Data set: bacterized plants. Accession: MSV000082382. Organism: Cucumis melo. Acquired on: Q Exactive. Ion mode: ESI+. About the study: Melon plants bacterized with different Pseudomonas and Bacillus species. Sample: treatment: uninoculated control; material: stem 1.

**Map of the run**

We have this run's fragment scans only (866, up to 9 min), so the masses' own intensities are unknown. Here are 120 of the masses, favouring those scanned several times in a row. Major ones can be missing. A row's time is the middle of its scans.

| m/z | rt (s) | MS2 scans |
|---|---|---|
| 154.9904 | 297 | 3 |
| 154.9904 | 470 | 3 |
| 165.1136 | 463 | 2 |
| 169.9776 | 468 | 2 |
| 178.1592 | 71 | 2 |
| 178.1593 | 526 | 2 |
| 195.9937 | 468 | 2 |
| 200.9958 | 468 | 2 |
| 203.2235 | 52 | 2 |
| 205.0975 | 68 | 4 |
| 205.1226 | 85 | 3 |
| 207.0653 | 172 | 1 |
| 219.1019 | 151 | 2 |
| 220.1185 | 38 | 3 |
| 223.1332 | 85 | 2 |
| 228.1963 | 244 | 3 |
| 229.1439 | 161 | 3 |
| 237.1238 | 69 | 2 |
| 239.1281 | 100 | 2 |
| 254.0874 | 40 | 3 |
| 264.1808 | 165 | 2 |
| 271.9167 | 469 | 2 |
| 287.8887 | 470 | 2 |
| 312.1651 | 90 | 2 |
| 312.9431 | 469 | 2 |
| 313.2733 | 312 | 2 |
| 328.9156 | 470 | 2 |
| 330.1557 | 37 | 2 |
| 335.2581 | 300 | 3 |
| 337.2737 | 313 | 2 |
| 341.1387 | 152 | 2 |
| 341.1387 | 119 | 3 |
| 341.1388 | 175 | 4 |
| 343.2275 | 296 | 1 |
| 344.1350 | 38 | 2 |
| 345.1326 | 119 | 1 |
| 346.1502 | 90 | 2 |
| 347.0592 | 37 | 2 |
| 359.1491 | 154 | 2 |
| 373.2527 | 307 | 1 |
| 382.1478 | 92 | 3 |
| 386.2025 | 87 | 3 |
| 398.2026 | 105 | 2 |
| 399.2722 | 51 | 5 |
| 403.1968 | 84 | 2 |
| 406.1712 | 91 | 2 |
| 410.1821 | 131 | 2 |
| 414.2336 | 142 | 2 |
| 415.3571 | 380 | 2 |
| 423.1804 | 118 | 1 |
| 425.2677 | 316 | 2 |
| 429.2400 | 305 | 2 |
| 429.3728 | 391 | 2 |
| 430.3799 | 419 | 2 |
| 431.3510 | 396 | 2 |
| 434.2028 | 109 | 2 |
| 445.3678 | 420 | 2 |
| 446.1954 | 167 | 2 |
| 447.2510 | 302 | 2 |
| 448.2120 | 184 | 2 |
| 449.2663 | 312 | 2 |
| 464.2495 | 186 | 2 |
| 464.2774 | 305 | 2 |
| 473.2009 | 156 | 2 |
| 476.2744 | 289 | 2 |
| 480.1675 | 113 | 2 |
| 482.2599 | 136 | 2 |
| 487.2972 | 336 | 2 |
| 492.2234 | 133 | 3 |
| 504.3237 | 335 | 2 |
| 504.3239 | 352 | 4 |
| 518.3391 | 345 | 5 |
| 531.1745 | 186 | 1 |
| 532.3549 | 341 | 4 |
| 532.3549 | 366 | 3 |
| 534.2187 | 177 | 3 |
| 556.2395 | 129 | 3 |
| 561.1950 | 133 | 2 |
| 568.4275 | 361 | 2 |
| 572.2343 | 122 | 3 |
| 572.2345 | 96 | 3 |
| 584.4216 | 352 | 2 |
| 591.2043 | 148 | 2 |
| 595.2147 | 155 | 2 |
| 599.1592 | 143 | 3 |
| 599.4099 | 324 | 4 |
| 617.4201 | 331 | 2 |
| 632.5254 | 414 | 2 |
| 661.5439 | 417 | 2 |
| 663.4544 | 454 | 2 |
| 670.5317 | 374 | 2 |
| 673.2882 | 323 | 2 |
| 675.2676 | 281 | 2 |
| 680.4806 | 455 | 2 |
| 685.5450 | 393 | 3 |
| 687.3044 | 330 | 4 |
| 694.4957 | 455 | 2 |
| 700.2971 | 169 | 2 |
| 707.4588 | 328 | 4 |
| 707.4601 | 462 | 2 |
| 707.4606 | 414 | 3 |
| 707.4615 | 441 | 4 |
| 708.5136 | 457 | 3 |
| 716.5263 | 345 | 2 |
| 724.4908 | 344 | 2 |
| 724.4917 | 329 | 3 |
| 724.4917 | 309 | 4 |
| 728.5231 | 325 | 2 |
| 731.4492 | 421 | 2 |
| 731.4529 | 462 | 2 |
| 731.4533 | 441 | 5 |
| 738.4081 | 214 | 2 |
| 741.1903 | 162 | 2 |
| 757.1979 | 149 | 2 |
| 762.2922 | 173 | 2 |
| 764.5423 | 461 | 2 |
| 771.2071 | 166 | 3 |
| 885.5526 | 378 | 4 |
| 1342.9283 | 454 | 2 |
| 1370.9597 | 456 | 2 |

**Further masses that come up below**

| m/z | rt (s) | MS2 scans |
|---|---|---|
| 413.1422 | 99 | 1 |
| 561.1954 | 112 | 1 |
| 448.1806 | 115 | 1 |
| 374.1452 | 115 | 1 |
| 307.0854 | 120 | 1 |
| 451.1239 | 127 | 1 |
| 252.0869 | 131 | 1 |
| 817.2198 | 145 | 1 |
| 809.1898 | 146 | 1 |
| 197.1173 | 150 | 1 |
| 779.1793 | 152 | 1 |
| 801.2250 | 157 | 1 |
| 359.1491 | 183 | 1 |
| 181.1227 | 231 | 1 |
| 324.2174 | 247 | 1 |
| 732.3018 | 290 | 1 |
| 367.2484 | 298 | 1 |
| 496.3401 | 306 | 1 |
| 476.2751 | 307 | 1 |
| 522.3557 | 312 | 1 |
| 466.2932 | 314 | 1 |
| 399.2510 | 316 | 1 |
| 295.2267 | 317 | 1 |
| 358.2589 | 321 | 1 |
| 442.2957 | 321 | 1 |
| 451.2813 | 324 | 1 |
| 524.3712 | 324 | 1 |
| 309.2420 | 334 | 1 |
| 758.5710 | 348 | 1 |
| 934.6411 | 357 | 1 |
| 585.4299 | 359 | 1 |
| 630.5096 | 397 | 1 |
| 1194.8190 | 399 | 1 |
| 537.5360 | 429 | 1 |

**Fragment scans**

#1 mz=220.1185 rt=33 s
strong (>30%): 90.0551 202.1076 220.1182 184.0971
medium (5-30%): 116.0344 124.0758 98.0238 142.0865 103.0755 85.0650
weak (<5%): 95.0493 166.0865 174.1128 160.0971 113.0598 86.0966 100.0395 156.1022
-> C9H17NO5, seen as [M+H]+. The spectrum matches pantothenic acid, CC(C)(CO)C(O)C(=O)NCCC(=O)O (MSI level 2).
Annotated peaks:
  220.1182: C9H18NO5+ (precursor)
  202.1076: C9H16NO4+ (H2O lost)
  184.0971: C9H14NO3+ (2 H2O lost)
  174.1128: C8H16NO3+ (CH2O2 lost)
  166.0865: C9H12NO2+ (3 H2O lost)
  160.0971: C7H14NO3+ from *CNC(=O)C(O)C(C)(C)CO
  156.1022: C8H14NO2+ (CH2O2 + H2O lost)
  142.0865: C7H12NO2+ (C2H6O3 lost)
  124.0758: C7H10NO+
  116.0344: C4H6NO3+ from *C(=O)NCCC(=O)O
  113.0598: C6H9O2+
  103.0755: C5H11O2+ from *C(O)C(C)(C)CO
  100.0395: C4H6NO2+
  98.0238: C4H4NO2+
  95.0493: C6H7O+
  90.0551: C3H8NO2+
  86.0966: C5H12N+
  85.0650: C5H9O+

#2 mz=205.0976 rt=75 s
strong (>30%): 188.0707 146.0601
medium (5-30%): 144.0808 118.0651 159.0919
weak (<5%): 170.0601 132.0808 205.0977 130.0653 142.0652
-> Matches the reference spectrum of Tryptophan. Formula C11H12N2O2, ion [M+H]+, structure NC(Cc1c[nH]c2ccccc12)C(=O)O. Could also be O=C(O)CNCc1c[nH]c2ccccc12.
Annotated peaks:
  205.0977: C11H13N2O2+ (precursor)
  188.0707: C11H10NO2+ (NH3 lost)
  170.0601: C11H8NO+ (H2O + NH3 lost)
  159.0919: C10H11N2+ (CH2O2 lost)
  146.0601: C9H8NO+ (C2H5NO lost)
  144.0808: C10H10N+ (CH3NO2 lost)
  142.0652: C10H8N+ (CH5NO2 lost)
  132.0808: C9H10N+ (C2H3NO2 lost)
  130.0653: C9H8N+ (C2H5NO2 lost)
  118.0651: C8H8N+ (C3H5NO2 lost)

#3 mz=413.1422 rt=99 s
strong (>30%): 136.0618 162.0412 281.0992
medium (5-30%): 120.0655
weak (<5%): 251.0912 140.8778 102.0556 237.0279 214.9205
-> Putatively N6-Threonylcarbamoyladenosine (C15H20N6O8, [M+H]+): CC(O)C(NC(=O)Nc1ncnc2c1ncn2C1OC(CO)C(O)C1O)C(=O)O.
Annotated peaks:
  281.0992: C10H13N6O4+ from *n1cnc2c(NC(=O)NC(C(=O)O)C(C)O)ncnc21
  162.0412: C6H4N5O+
  136.0618: C5H6N5+ protonated adenine
  120.0655: C4H10NO3+ from *NC(C(=O)O)C(C)O
  102.0556: C4H8NO2+

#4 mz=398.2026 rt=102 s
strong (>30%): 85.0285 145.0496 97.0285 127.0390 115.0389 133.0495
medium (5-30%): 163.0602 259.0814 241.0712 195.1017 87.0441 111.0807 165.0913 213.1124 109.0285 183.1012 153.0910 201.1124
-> Tentatively C=C(C)CCOC1OC(COC2OCC(O)C(O)C2O)C(O)C(O)C1O or a related isomer (C16H28O10, [M+NH4]+). Confidence 0.52. Class: Fatty Acyls.
Ranked candidates for C16H28O10 [M+NH4]+:
  C=C(C)CCOC1OC(COC2OCC(O)C(O)C2O)C(O)C(O)C1O, p=8%
  C=C(C)CCOC1OC(COC2OC(CO)C(O)C2O)C(O)C(O)C1O, p=5%
  CCC=CCOC1OC(COC2OCC(O)C(O)C2O)C(O)C(O)C1O, p=5%
  other, p=82%
Annotated peaks:
  213.1124: C11H17O4+
  201.1124: C10H17O4+
  195.1017: C11H15O3+
  183.1012: C10H15O3+
  165.0913: C10H13O2+
  163.0602: C6H11O5+
  153.0910: C9H13O2+
  145.0496: C6H9O4+
  133.0495: C5H9O4+
  127.0390: C6H7O3+
  115.0389: C5H7O3+
  111.0807: C7H11O+
  109.0285: C6H5O2+
  97.0285: C5H5O2+
  87.0441: C4H7O2+
  85.0285: C4H5O2+

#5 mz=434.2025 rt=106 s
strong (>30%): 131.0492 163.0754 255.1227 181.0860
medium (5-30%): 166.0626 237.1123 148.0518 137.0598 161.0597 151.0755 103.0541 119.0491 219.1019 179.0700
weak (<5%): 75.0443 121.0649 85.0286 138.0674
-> Tentatively COc1cc(C=CCO)ccc1OC(CO)COC1OC(CO)C(O)C(O)C1O or a related isomer (C19H28O10, [M+NH4]+). Confidence 0.52.
Ranked candidates for C19H28O10 [M+NH4]+:
  COc1cc(C=CCO)ccc1OC(CO)COC1OC(CO)C(O)C(O)C1O, p=28%
  COc1cc(C=CCOC(CO)COC2OC(CO)C(O)C(O)C2O)ccc1O, p=13%
  other, p=59%
Annotated peaks:
  255.1227: C13H19O5+
  237.1123: C13H17O4+
  219.1019: C13H15O3+
  181.0860: C10H13O3+
  179.0700: C10H11O3+
  166.0626: C9H10O3+•
  163.0754: C10H11O2+
  161.0597: C10H9O2+
  151.0755: C9H11O2+
  148.0518: C9H8O2+•
  137.0598: C8H9O2+
  131.0492: C9H7O+
  121.0649: C8H9O+
  119.0491: C8H7O+
  103.0541: C8H7+
  85.0286: C4H5O2+
  75.0443: C3H7O2+

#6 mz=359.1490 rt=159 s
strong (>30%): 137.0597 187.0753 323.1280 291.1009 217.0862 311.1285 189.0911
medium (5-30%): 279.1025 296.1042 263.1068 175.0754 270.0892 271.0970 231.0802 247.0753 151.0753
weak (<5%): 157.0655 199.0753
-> C20H22O6, [M+H]+: pinoresinol or an isomer (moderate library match). COc1cc(C2OCC3C(c4ccc(O)c(OC)c4)OCC23)ccc1O.
Annotated peaks:
  323.1280: C20H19O4+ (2 H2O lost)
  311.1285: C19H19O4+ (CH4O2 lost)
  296.1042: C18H16O4+•
  291.1009: C19H15O3+
  279.1025: C18H15O3+
  271.0970: C16H15O4+ (C4H8O2 lost)
  270.0892: C16H14O4+•
  263.1068: C18H15O2+
  247.0753: C17H11O2+
  231.0802: C17H11O+
  217.0862: C13H13O3+
  199.0753: C13H11O2+
  189.0911: C12H13O2+
  187.0753: C12H11O2+
  175.0754: C11H11O2+
  157.0655: C11H9O+
  151.0753: C9H11O2+
  137.0597: C8H9O2+

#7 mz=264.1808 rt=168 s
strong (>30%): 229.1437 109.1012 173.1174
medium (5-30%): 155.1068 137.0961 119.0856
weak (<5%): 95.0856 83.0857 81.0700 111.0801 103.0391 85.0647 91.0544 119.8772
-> Tentatively the lipid MG 9:1;O (C12H22O5, [M+NH4]+). Confidence 0.57.
Annotated peaks:
  229.1437: C12H21O4+ (H2O + NH3 lost)
  173.1174: C9H17O3+ (C3H9NO2 lost)
  155.1068: C9H15O2+
  137.0961: C9H13O+
  119.0856: C9H11+
  109.1012: C8H13+

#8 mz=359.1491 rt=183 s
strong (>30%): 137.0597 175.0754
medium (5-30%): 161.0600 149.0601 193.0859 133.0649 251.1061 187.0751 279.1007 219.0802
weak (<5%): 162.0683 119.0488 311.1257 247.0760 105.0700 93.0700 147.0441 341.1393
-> Tentatively COc1cc(C(O)C(CO)Oc2ccc(C=CCO)cc2OC)ccc1O or a related isomer (C20H24O7, [M+H-H2O]+). Confidence 0.52.
Ranked candidates for C20H24O7 [M+H-H2O]+:
  COc1cc(C(O)C(CO)Oc2ccc(C=CCO)cc2OC)ccc1O, p=35%
  other, p=65%
Annotated peaks:
  279.1007: C18H15O3+
  251.1061: C17H15O2+
  193.0859: C11H13O3+
  187.0751: C12H11O2+
  175.0754: C11H11O2+
  161.0600: C10H9O2+
  149.0601: C9H9O2+
  137.0597: C8H9O2+
  133.0649: C9H9O+

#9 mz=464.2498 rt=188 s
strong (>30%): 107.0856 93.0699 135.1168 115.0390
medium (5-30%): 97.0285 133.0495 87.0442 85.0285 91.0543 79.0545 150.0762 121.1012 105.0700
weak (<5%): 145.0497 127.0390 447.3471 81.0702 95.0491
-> C21H34O10, [M+NH4]+: OC1C(COC2OCC(O)(CO)C2O)OC(OCC2=CCC3CC2C3(C)C)C(O)C1O or an isomer (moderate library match).
Annotated peaks:
  150.0762: C5H12NO4+
  145.0497: C6H9O4+
  135.1168: C10H15+
  133.0495: C5H9O4+
  127.0390: C6H7O3+
  115.0390: C5H7O3+
  107.0856: C8H11+
  105.0700: C8H9+
  97.0285: C5H5O2+
  93.0699: C7H9+
  91.0543: C7H7+
  87.0442: C4H7O2+
  85.0285: C4H5O2+
  79.0545: C6H7+

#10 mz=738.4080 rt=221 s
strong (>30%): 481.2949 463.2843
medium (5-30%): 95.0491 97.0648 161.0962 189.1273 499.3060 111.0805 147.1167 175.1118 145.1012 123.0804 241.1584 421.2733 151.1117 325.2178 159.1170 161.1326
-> Putatively Cucurbitacin B 2-O-beta-D-glucoside (C38H56O13, [M+NH4]+): CC(=O)OC(C)(C)C=CC(=O)C(C)(O)C1C(O)CC2(C)C3CC=C4C(CC(OC5OC(CO)C(O)C(O)C5O)C(=O)C4(C)C)C3(C)C(=O)CC12C Regioisomers cannot be ruled out by MS2.
Annotated peaks:
  481.2949: C30H41O5+
  421.2733: C28H37O3+
  241.1584: C17H21O+
  189.1273: C13H17O+
  175.1118: C12H15O+
  161.1326: C12H17+
  161.0962: C11H13O+
  159.1170: C12H15+
  151.1117: C10H15O+
  147.1167: C11H15+
  145.1012: C11H13+
  123.0804: C8H11O+
  111.0805: C7H11O+
  97.0648: C6H9O+
  95.0491: C6H7O+

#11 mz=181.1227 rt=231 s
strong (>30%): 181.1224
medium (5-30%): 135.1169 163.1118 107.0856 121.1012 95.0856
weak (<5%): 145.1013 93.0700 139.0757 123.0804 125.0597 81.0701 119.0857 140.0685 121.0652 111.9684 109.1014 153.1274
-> Level 2: Dihydroactinidiolide | C11H16O2 | [M+H]+ | CC1(C)CCCC2(C)OC(=O)C=C12.
Annotated peaks:
  181.1224: C11H17O2+ (precursor)
  163.1118: C11H15O+ (H2O lost)
  153.1274: C10H17O+ (CO lost)
  145.1013: C11H13+ (2 H2O lost)
  139.0757: C8H11O2+ (C3H6 lost)
  135.1169: C10H15+ (CH2O2 lost)
  125.0597: C7H9O2+ (C4H8 lost)
  123.0804: C8H11O+ (C3H6O lost)
  121.1012: C9H13+ (C2H4O2 lost)
  119.0857: C9H11+ (C2H6O2 lost)
  109.1014: C8H13+ (C3H4O2 lost)
  107.0856: C8H11+ (C3H6O2 lost)
  95.0856: C7H11+ (C4H6O2 lost)
  93.0700: C7H9+ (C4H8O2 lost)
  81.0701: C6H9+

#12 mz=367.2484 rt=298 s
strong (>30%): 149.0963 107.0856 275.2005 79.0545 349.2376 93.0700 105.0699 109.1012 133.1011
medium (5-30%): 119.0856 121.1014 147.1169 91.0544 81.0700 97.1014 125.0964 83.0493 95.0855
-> Tentatively the lipid MG 18:4;O (C21H34O5, [M+H]+). Confidence 0.71.
Annotated peaks:
  349.2376: C21H33O4+ (H2O lost)
  275.2005: C18H27O2+ (C3H8O3 lost)
  149.0963: C10H13O+
  147.1169: C11H15+
  133.1011: C10H13+
  125.0964: C8H13O+
  121.1014: C9H13+
  119.0856: C9H11+
  109.1012: C8H13+
  107.0856: C8H11+
  105.0699: C8H9+
  97.1014: C7H13+
  95.0855: C7H11+
  93.0700: C7H9+
  91.0544: C7H7+
  83.0493: C5H7O+
  81.0700: C6H9+
  79.0545: C6H7+

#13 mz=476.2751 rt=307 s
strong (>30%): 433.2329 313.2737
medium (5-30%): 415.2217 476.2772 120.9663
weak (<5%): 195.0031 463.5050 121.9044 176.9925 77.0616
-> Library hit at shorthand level: LPE 16:0 | C21H44NO7P | [M+Na]+.
Annotated peaks:
  476.2772: C21H44NNaO7P+ (precursor)
  433.2329: C19H39NaO7P+ (C2H5N lost)
  415.2217: C19H37NaO6P+ (C2H7NO lost)
  313.2737: C19H37O3+
  195.0031: C3H9NaO6P+
  176.9925: C3H7NaO5P+

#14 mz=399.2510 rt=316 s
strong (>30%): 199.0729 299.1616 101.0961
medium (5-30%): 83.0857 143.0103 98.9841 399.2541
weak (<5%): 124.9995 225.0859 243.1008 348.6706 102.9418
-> [M+H]+ of Tri(butoxyethyl)phosphate (C18H39O7P); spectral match. CCCCOCCOP(=O)(OCCOCCCC)OCCOCCCC.
Annotated peaks:
  399.2541: C18H40O7P+ (precursor)
  299.1616: C12H28O6P+ from *OP(=O)(OCCOCCCC)OCCOCCCC
  199.0729: C6H16O5P+
  143.0103: C2H8O5P+
  124.9995: C2H6O4P+
  101.0961: C6H13O+ from *CCOCCCC
  98.9841: H4O4P+
  83.0857: C6H11+

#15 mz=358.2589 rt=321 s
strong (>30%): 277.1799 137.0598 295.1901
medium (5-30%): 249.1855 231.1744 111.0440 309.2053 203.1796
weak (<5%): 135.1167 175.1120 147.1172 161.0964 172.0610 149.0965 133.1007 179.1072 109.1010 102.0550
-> Tentatively COC(=O)CCCCCCCCCCC1(OC)OC(=O)C(C)=C1C or a related isomer (C19H32O5, [M+NH4]+). Confidence 0.60.
Annotated peaks:
  309.2053: C18H29O4+
  295.1901: C17H27O4+
  277.1799: C17H25O3+
  249.1855: C16H25O2+
  231.1744: C16H23O+
  137.0598: C8H9O2+
  111.0440: C6H7O2+

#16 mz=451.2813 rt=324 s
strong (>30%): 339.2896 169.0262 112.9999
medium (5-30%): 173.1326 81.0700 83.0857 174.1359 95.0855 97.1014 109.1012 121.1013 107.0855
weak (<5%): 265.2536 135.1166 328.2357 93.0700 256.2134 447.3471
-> Tentatively CCCCCCCCC=CCCCCCCCC(=O)OCC(O)COP(=O)(O)OC or a related isomer (C22H43O7P, [M+H]+). Confidence 0.52. Class: Glycerophospholipids. This scan alone may not settle the call.
Annotated peaks:
  339.2896: C21H39O3+
  265.2536: C18H33O+
  173.1326: C13H17+
  169.0262: C4H10O5P+
  135.1166: C10H15+
  121.1013: C9H13+
  112.9999: CH6O4P+
  109.1012: C8H13+
  107.0855: C8H11+
  97.1014: C7H13+
  95.0855: C7H11+
  93.0700: C7H9+
  83.0857: C6H11+
  81.0700: C6H9+

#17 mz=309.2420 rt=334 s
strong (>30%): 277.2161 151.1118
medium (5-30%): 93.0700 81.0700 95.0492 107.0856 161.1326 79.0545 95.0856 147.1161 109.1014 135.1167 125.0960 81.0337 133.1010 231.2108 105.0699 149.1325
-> Probably FA 18:3;O methyl ester, C19H32O3, as [M+H]+. Confidence 0.75.
Annotated peaks:
  277.2161: C18H29O2+ (CH4O lost)
  231.2108: C17H27+ (C2H6O3 lost)
  161.1326: C12H17+
  151.1118: C10H15O+
  149.1325: C11H17+
  147.1161: C11H15+
  135.1167: C10H15+
  133.1010: C10H13+
  125.0960: C8H13O+
  109.1014: C8H13+
  107.0856: C8H11+
  105.0699: C8H9+
  95.0856: C7H11+
  95.0492: C6H7O+
  93.0700: C7H9+
  81.0700: C6H9+
  81.0337: C5H5O+
  79.0545: C6H7+

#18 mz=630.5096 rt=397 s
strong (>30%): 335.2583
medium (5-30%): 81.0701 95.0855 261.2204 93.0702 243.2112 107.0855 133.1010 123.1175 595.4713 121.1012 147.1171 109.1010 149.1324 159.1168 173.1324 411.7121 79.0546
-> Lipid: DG 18:3_18:3 (C39H64O5, [M+NH4]+).
Annotated peaks:
  595.4713: C39H63O4+ (H2O + NH3 lost)
  335.2583: C21H35O3+
  261.2204: C18H29O+
  243.2112: C18H27+
  173.1324: C13H17+
  159.1168: C12H15+
  149.1324: C11H17+
  147.1171: C11H15+
  133.1010: C10H13+
  123.1175: C9H15+
  121.1012: C9H13+
  109.1010: C8H13+
  107.0855: C8H11+
  95.0855: C7H11+
  93.0702: C7H9+
  81.0701: C6H9+
  79.0546: C6H7+

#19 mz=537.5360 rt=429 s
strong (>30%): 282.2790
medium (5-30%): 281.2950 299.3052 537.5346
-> [M+H]+ of C34H68N2O2; probably N-[2-(hexadecanoylamino)ethyl]hexadecanamide, CCCCCCCCCCCCCCCC(=O)NCCNC(=O)CCCCCCCCCCCCCCC or a near isomer. Confidence 0.73.
Annotated peaks:
  537.5346: C34H69N2O2+ (precursor)
  299.3052: C18H39N2O+
  282.2790: C18H36NO+
  281.2950: C18H37N2+

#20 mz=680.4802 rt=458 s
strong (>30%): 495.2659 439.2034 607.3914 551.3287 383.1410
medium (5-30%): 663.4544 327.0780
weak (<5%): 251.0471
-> Likely Tris(2,4-di-tert-butylphenyl)phosphate, CC(C)(C)c1ccc(OP(=O)(Oc2ccc(C(C)(C)C)cc2C(C)(C)C)Oc2ccc(C(C)(C)C)cc2C(C)(C)C)c(C(C)(C)C)c1 (C42H63O4P, [M+NH4]+). Confidence 0.84.
Ranked candidates for C42H63O4P [M+NH4]+:
  Tris(2,4-di-tert-butylphenyl)phosphate, CC(C)(C)c1ccc(OP(=O)(Oc2ccc(C(C)(C)C)cc2C(C)(C)C)Oc2ccc(C(C)(C)C)cc2C(C)(C)C)c(C(C)(C)C)c1, p=84%
  other, p=16%
Annotated peaks:
  663.4544: C42H64O4P+ (NH3 lost)
  607.3914: C38H56O4P+ (C4H11N lost)
  551.3287: C34H48O4P+
  495.2659: C30H40O4P+
  439.2034: C26H32O4P+
  383.1410: C22H24O4P+
  327.0780: C18H16O4P+

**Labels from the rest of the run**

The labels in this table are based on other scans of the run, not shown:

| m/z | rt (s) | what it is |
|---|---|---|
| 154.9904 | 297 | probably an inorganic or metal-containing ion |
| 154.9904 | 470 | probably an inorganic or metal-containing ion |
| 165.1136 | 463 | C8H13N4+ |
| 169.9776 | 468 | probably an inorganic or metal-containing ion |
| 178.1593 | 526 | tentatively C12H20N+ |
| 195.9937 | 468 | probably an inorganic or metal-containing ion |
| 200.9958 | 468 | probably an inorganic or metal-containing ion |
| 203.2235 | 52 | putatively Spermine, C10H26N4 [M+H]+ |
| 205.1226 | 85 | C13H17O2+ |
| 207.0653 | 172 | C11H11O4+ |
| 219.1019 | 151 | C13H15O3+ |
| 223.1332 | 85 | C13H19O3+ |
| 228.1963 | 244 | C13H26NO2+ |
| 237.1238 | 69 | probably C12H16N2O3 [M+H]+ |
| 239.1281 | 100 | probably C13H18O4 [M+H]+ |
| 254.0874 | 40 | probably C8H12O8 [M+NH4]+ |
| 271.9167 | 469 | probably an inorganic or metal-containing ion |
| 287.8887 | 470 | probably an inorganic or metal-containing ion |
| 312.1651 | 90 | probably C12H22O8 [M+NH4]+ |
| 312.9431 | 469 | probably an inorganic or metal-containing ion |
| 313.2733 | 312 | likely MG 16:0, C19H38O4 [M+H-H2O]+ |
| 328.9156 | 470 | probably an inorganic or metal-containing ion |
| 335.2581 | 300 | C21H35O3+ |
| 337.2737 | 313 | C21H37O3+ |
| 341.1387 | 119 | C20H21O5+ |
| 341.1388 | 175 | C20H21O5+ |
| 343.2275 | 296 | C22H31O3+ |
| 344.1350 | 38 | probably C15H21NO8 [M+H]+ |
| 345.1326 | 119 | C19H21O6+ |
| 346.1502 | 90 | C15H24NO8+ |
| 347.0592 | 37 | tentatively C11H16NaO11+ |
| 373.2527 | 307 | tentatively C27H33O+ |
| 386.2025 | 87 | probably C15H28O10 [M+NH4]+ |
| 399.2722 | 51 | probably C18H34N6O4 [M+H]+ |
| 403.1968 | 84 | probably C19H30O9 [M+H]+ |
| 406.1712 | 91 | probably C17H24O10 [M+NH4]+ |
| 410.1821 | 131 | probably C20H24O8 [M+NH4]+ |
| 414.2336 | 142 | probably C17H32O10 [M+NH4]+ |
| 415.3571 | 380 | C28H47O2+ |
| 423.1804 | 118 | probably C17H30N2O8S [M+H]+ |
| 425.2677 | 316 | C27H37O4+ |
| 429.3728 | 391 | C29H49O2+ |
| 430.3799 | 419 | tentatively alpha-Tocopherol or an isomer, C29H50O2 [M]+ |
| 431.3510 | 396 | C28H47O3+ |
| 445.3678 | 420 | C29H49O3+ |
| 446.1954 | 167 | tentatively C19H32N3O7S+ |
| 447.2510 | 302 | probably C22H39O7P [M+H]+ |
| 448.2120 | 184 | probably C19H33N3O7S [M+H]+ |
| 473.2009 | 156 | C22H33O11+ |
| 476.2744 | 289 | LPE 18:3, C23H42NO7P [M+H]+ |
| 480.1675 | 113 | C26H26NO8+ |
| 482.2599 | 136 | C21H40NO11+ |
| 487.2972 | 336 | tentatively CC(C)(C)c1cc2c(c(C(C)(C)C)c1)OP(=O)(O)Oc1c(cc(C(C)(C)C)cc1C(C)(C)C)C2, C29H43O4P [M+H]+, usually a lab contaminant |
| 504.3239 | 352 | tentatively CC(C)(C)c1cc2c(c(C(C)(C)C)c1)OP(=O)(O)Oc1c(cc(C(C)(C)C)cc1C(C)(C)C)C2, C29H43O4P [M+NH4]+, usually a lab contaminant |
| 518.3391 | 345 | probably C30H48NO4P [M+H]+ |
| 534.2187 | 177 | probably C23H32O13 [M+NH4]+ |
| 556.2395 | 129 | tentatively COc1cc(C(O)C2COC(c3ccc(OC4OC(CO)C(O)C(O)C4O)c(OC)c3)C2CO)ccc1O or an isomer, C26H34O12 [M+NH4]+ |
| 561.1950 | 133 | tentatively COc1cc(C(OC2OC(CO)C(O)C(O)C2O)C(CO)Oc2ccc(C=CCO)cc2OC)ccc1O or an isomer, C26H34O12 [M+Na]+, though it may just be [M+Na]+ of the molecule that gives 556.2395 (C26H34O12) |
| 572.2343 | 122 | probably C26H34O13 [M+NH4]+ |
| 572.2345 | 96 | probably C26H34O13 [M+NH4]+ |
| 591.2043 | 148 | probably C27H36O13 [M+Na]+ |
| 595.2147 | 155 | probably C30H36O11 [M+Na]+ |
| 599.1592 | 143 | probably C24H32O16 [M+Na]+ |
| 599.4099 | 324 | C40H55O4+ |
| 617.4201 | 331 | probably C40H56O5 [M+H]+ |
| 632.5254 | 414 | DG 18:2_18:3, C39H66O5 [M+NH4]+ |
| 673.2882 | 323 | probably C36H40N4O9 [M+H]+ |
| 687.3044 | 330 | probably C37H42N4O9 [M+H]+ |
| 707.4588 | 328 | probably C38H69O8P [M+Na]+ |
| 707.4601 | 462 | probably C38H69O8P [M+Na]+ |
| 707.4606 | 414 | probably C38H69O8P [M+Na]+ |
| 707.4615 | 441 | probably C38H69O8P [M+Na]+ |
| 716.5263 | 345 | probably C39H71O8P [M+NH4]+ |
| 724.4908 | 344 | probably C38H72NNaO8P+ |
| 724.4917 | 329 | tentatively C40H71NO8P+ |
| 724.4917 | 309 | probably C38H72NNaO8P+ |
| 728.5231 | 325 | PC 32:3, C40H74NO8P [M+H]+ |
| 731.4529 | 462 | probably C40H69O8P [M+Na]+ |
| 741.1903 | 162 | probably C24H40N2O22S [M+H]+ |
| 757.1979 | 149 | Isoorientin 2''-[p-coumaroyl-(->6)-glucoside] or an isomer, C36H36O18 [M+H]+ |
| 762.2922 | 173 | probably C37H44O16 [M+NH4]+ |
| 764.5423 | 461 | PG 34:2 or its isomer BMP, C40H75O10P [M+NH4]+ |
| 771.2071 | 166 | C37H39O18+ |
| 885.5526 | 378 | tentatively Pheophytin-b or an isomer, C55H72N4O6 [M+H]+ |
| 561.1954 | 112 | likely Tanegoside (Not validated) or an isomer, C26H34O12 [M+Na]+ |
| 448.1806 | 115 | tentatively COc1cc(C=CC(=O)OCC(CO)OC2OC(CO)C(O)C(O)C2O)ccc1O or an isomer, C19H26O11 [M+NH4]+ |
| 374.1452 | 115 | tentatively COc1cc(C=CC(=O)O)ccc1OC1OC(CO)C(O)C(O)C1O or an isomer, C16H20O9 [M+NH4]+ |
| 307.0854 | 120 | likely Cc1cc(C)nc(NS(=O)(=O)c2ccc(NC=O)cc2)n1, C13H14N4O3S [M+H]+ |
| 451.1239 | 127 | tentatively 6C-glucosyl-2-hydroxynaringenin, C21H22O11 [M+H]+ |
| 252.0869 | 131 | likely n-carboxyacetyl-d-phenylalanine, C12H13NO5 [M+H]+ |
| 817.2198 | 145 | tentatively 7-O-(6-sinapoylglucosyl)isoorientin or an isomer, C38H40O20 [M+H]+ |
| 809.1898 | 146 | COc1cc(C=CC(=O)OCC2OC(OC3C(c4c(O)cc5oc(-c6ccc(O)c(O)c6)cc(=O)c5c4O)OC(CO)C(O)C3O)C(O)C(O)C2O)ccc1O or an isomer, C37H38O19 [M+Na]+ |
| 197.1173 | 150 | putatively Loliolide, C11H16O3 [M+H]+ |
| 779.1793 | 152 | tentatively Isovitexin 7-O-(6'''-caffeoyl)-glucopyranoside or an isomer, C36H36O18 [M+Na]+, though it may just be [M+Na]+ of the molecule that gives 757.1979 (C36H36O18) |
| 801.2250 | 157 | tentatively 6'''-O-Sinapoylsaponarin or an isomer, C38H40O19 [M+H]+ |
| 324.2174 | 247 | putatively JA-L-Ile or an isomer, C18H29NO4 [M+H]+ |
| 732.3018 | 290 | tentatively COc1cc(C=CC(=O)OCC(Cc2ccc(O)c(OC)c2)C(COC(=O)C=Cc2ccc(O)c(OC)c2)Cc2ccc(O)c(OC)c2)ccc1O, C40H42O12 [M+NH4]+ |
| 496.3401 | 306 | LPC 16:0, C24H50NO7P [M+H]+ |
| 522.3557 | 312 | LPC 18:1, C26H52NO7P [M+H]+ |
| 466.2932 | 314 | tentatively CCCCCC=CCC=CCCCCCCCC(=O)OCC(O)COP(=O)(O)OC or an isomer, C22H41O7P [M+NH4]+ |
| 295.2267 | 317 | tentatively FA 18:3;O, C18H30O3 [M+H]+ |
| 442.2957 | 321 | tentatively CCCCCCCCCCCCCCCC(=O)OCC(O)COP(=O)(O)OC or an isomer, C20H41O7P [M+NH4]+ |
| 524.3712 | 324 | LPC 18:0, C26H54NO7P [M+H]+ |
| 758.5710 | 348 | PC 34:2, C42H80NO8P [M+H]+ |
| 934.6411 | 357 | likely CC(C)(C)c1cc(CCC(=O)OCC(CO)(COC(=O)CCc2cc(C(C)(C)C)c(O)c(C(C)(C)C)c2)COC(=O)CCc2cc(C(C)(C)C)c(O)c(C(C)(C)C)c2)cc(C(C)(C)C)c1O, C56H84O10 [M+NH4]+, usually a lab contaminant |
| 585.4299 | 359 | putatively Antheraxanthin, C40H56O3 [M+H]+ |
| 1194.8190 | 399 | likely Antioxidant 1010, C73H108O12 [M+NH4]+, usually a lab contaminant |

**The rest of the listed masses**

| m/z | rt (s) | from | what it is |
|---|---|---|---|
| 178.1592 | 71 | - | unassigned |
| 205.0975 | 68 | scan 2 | putatively Tryptophan or an isomer, C11H12N2O2 [M+H]+ |
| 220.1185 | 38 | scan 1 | putatively pantothenic acid, C9H17NO5 [M+H]+ |
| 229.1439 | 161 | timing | probably [M+H-H2O]+ of the molecule that gives 264.1808 (tentatively MG 9:1;O) |
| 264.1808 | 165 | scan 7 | tentatively MG 9:1;O, C12H22O5 [M+NH4]+ |
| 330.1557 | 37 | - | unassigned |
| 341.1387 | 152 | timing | probably [M+H-H2O]+ of the molecule that gives 359.1491 (tentatively pinoresinol or an isomer) |
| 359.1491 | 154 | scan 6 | tentatively pinoresinol or an isomer, C20H22O6 [M+H]+ |
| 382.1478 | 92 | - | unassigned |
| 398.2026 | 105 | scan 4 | tentatively C=C(C)CCOC1OC(COC2OCC(O)C(O)C2O)C(O)C(O)C1O or an isomer, C16H28O10 [M+NH4]+ |
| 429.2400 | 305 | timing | probably [M+H-H2O]+ of the molecule that gives 447.2510 (C22H39O7P) |
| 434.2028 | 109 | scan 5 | tentatively COc1cc(C=CCO)ccc1OC(CO)COC1OC(CO)C(O)C(O)C1O or an isomer, C19H28O10 [M+NH4]+ |
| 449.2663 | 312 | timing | probably [M+H]+ of the molecule that gives 466.2932 (tentatively CCCCCC=CCC=CCCCCCCCC(=O)OCC(O)COP(=O)(O)OC or an isomer) |
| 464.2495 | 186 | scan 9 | tentatively CC1(C)C2CC=C(COC3OC(COC4OCC(O)(CO)C4O)C(O)C(O)C3O)C1C2 or an isomer, C21H34O10 [M+NH4]+ |
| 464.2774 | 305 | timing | probably [M+NH4]+ of the molecule that gives 447.2510 (C22H39O7P) |
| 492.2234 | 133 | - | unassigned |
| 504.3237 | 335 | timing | probably [M+NH4]+ of the molecule that gives 487.2972 (C29H43O4P), usually a lab contaminant |
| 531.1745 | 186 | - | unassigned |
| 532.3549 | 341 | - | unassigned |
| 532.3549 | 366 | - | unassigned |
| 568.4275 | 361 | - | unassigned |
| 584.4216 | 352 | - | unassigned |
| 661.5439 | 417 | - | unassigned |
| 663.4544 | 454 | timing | probably [M+H]+ of the molecule that gives 680.4806 (likely Tris(2,4-di-tert-butylphenyl)phosphate), usually a lab contaminant |
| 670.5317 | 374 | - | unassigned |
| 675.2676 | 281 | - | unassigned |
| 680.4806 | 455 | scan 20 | likely Tris(2,4-di-tert-butylphenyl)phosphate, C42H63O4P [M+NH4]+, usually a lab contaminant |
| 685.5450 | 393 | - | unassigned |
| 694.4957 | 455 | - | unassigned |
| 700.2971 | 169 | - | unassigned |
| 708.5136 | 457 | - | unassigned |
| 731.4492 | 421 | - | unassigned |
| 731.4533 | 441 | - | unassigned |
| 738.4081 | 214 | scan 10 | putatively Cucurbitacin B 2-O-beta-D-glucoside or an isomer, C38H56O13 [M+NH4]+ |
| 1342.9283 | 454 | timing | probably [2M+NH4]+ of the molecule that gives 680.4806 (likely Tris(2,4-di-tert-butylphenyl)phosphate), usually a lab contaminant |
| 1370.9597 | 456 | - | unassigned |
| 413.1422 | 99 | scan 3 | putatively N6-Threonylcarbamoyladenosine, C15H20N6O8 [M+H]+ |
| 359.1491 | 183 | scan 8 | tentatively COc1cc(C(O)C(CO)Oc2ccc(C=CCO)cc2OC)ccc1O or an isomer, C20H24O7 [M+H-H2O]+ |
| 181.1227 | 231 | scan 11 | putatively Dihydroactinidiolide, C11H16O2 [M+H]+ |
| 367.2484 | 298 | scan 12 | tentatively MG 18:4;O, C21H34O5 [M+H]+ |
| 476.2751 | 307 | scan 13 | putatively LPE 16:0, C21H44NO7P [M+Na]+ |
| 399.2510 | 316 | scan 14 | putatively Tri(butoxyethyl)phosphate, C18H39O7P [M+H]+, usually a lab contaminant |
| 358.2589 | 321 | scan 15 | tentatively COC(=O)CCCCCCCCCCC1(OC)OC(=O)C(C)=C1C or an isomer, C19H32O5 [M+NH4]+ |
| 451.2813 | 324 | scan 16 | tentatively CCCCCCCCC=CCCCCCCCC(=O)OCC(O)COP(=O)(O)OC or an isomer, C22H43O7P [M+H]+ |
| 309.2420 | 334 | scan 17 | likely FA 18:3;O methyl ester, C19H32O3 [M+H]+ |
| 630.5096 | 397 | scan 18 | DG 18:3_18:3, C39H64O5 [M+NH4]+ |
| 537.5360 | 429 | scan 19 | likely N-[2-(hexadecanoylamino)ethyl]hexadecanamide or an isomer, C34H68N2O2 [M+H]+, usually a lab contaminant |

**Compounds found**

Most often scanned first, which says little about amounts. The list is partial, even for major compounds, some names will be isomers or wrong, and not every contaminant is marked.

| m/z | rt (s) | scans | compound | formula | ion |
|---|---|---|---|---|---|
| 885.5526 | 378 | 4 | tentatively Pheophytin-b or an isomer | C55H72N4O6 | [M+H]+ |
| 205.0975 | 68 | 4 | putatively Tryptophan or an isomer | C11H12N2O2 | [M+H]+ |
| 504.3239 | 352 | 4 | tentatively CC(C)(C)c1cc2c(c(C(C)(C)C)c1)OP(=O)(O)Oc1c(cc(C(C)(C)C)cc1C(C)(C)C)C2, usually a lab contaminant | C29H43O4P | [M+NH4]+ |
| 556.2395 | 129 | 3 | tentatively COc1cc(C(O)C2COC(c3ccc(OC4OC(CO)C(O)C(O)C4O)c(OC)c3)C2CO)ccc1O or an isomer | C26H34O12 | [M+NH4]+ |
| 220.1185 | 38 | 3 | putatively pantothenic acid | C9H17NO5 | [M+H]+ |
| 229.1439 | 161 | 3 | tentatively MG 9:1;O | C12H22O5 | probably [M+H-H2O]+ |
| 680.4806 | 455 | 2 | likely Tris(2,4-di-tert-butylphenyl)phosphate, usually a lab contaminant | C42H63O4P | [M+NH4]+ |
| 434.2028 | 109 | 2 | tentatively COc1cc(C=CCO)ccc1OC(CO)COC1OC(CO)C(O)C(O)C1O or an isomer | C19H28O10 | [M+NH4]+ |
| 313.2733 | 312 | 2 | likely MG 16:0 | C19H38O4 | [M+H-H2O]+ |
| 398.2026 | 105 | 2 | tentatively C=C(C)CCOC1OC(COC2OCC(O)C(O)C2O)C(O)C(O)C1O or an isomer | C16H28O10 | [M+NH4]+ |
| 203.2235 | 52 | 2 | putatively Spermine | C10H26N4 | [M+H]+ |
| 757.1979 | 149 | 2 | Isoorientin 2''-[p-coumaroyl-(->6)-glucoside] or an isomer | C36H36O18 | [M+H]+ |
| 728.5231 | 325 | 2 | PC 32:3 | C40H74NO8P | [M+H]+ |
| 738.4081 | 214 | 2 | putatively Cucurbitacin B 2-O-beta-D-glucoside or an isomer | C38H56O13 | [M+NH4]+ |
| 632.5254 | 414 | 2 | DG 18:2_18:3 | C39H66O5 | [M+NH4]+ |
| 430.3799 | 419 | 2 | tentatively alpha-Tocopherol or an isomer | C29H50O2 | [M]+ |
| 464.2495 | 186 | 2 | tentatively CC1(C)C2CC=C(COC3OC(COC4OCC(O)(CO)C4O)C(O)C(O)C3O)C1C2 or an isomer | C21H34O10 | [M+NH4]+ |
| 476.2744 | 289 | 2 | LPE 18:3 | C23H42NO7P | [M+H]+ |
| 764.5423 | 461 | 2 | PG 34:2 or its isomer BMP | C40H75O10P | [M+NH4]+ |
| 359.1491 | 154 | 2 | tentatively pinoresinol or an isomer | C20H22O6 | [M+H]+ |
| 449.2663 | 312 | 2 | tentatively CCCCCC=CCC=CCCCCCCCC(=O)OCC(O)COP(=O)(O)OC or an isomer | C22H41O7P | probably [M+H]+ |
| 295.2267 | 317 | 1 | tentatively FA 18:3;O | C18H30O3 | [M+H]+ |
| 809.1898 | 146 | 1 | COc1cc(C=CC(=O)OCC2OC(OC3C(c4c(O)cc5oc(-c6ccc(O)c(O)c6)cc(=O)c5c4O)OC(CO)C(O)C3O)C(O)C(O)C2O)ccc1O or an isomer | C37H38O19 | [M+Na]+ |
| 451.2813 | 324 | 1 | tentatively CCCCCCCCC=CCCCCCCCC(=O)OCC(O)COP(=O)(O)OC or an isomer | C22H43O7P | [M+H]+ |
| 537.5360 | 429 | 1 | likely N-[2-(hexadecanoylamino)ethyl]hexadecanamide or an isomer, usually a lab contaminant | C34H68N2O2 | [M+H]+ |
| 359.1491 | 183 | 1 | tentatively COc1cc(C(O)C(CO)Oc2ccc(C=CCO)cc2OC)ccc1O or an isomer | C20H24O7 | [M+H-H2O]+ |
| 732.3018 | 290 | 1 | tentatively COc1cc(C=CC(=O)OCC(Cc2ccc(O)c(OC)c2)C(COC(=O)C=Cc2ccc(O)c(OC)c2)Cc2ccc(O)c(OC)c2)ccc1O | C40H42O12 | [M+NH4]+ |
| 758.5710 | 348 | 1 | PC 34:2 | C42H80NO8P | [M+H]+ |
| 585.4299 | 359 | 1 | putatively Antheraxanthin | C40H56O3 | [M+H]+ |
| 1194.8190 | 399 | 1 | likely Antioxidant 1010, usually a lab contaminant | C73H108O12 | [M+NH4]+ |
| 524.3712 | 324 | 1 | LPC 18:0 | C26H54NO7P | [M+H]+ |
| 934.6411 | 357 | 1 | likely CC(C)(C)c1cc(CCC(=O)OCC(CO)(COC(=O)CCc2cc(C(C)(C)C)c(O)c(C(C)(C)C)c2)COC(=O)CCc2cc(C(C)(C)C)c(O)c(C(C)(C)C)c2)cc(C(C)(C)C)c1O, usually a lab contaminant | C56H84O10 | [M+NH4]+ |
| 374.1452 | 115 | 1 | tentatively COc1cc(C=CC(=O)O)ccc1OC1OC(CO)C(O)C(O)C1O or an isomer | C16H20O9 | [M+NH4]+ |
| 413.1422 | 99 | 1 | putatively N6-Threonylcarbamoyladenosine | C15H20N6O8 | [M+H]+ |
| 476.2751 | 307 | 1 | putatively LPE 16:0 | C21H44NO7P | [M+Na]+ |
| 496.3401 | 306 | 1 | LPC 16:0 | C24H50NO7P | [M+H]+ |
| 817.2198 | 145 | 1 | tentatively 7-O-(6-sinapoylglucosyl)isoorientin or an isomer | C38H40O20 | [M+H]+ |
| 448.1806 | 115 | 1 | tentatively COc1cc(C=CC(=O)OCC(CO)OC2OC(CO)C(O)C(O)C2O)ccc1O or an isomer | C19H26O11 | [M+NH4]+ |
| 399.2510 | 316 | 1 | putatively Tri(butoxyethyl)phosphate, usually a lab contaminant | C18H39O7P | [M+H]+ |
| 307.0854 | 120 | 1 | likely Cc1cc(C)nc(NS(=O)(=O)c2ccc(NC=O)cc2)n1 | C13H14N4O3S | [M+H]+ |
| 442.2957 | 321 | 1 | tentatively CCCCCCCCCCCCCCCC(=O)OCC(O)COP(=O)(O)OC or an isomer | C20H41O7P | [M+NH4]+ |
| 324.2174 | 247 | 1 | putatively JA-L-Ile or an isomer | C18H29NO4 | [M+H]+ |
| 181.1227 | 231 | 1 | putatively Dihydroactinidiolide | C11H16O2 | [M+H]+ |
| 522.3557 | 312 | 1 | LPC 18:1 | C26H52NO7P | [M+H]+ |
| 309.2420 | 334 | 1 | likely FA 18:3;O methyl ester | C19H32O3 | [M+H]+ |
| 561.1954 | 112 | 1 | likely Tanegoside (Not validated) or an isomer | C26H34O12 | [M+Na]+ |
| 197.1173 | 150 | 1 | putatively Loliolide | C11H16O3 | [M+H]+ |
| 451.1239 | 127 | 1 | tentatively 6C-glucosyl-2-hydroxynaringenin | C21H22O11 | [M+H]+ |
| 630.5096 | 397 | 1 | DG 18:3_18:3 | C39H64O5 | [M+NH4]+ |
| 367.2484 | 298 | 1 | tentatively MG 18:4;O | C21H34O5 | [M+H]+ |
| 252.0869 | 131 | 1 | likely n-carboxyacetyl-d-phenylalanine | C12H13NO5 | [M+H]+ |
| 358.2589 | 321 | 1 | tentatively COC(=O)CCCCCCCCCCC1(OC)OC(=O)C(C)=C1C or an isomer | C19H32O5 | [M+NH4]+ |
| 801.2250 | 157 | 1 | tentatively 6'''-O-Sinapoylsaponarin or an isomer | C38H40O19 | [M+H]+ |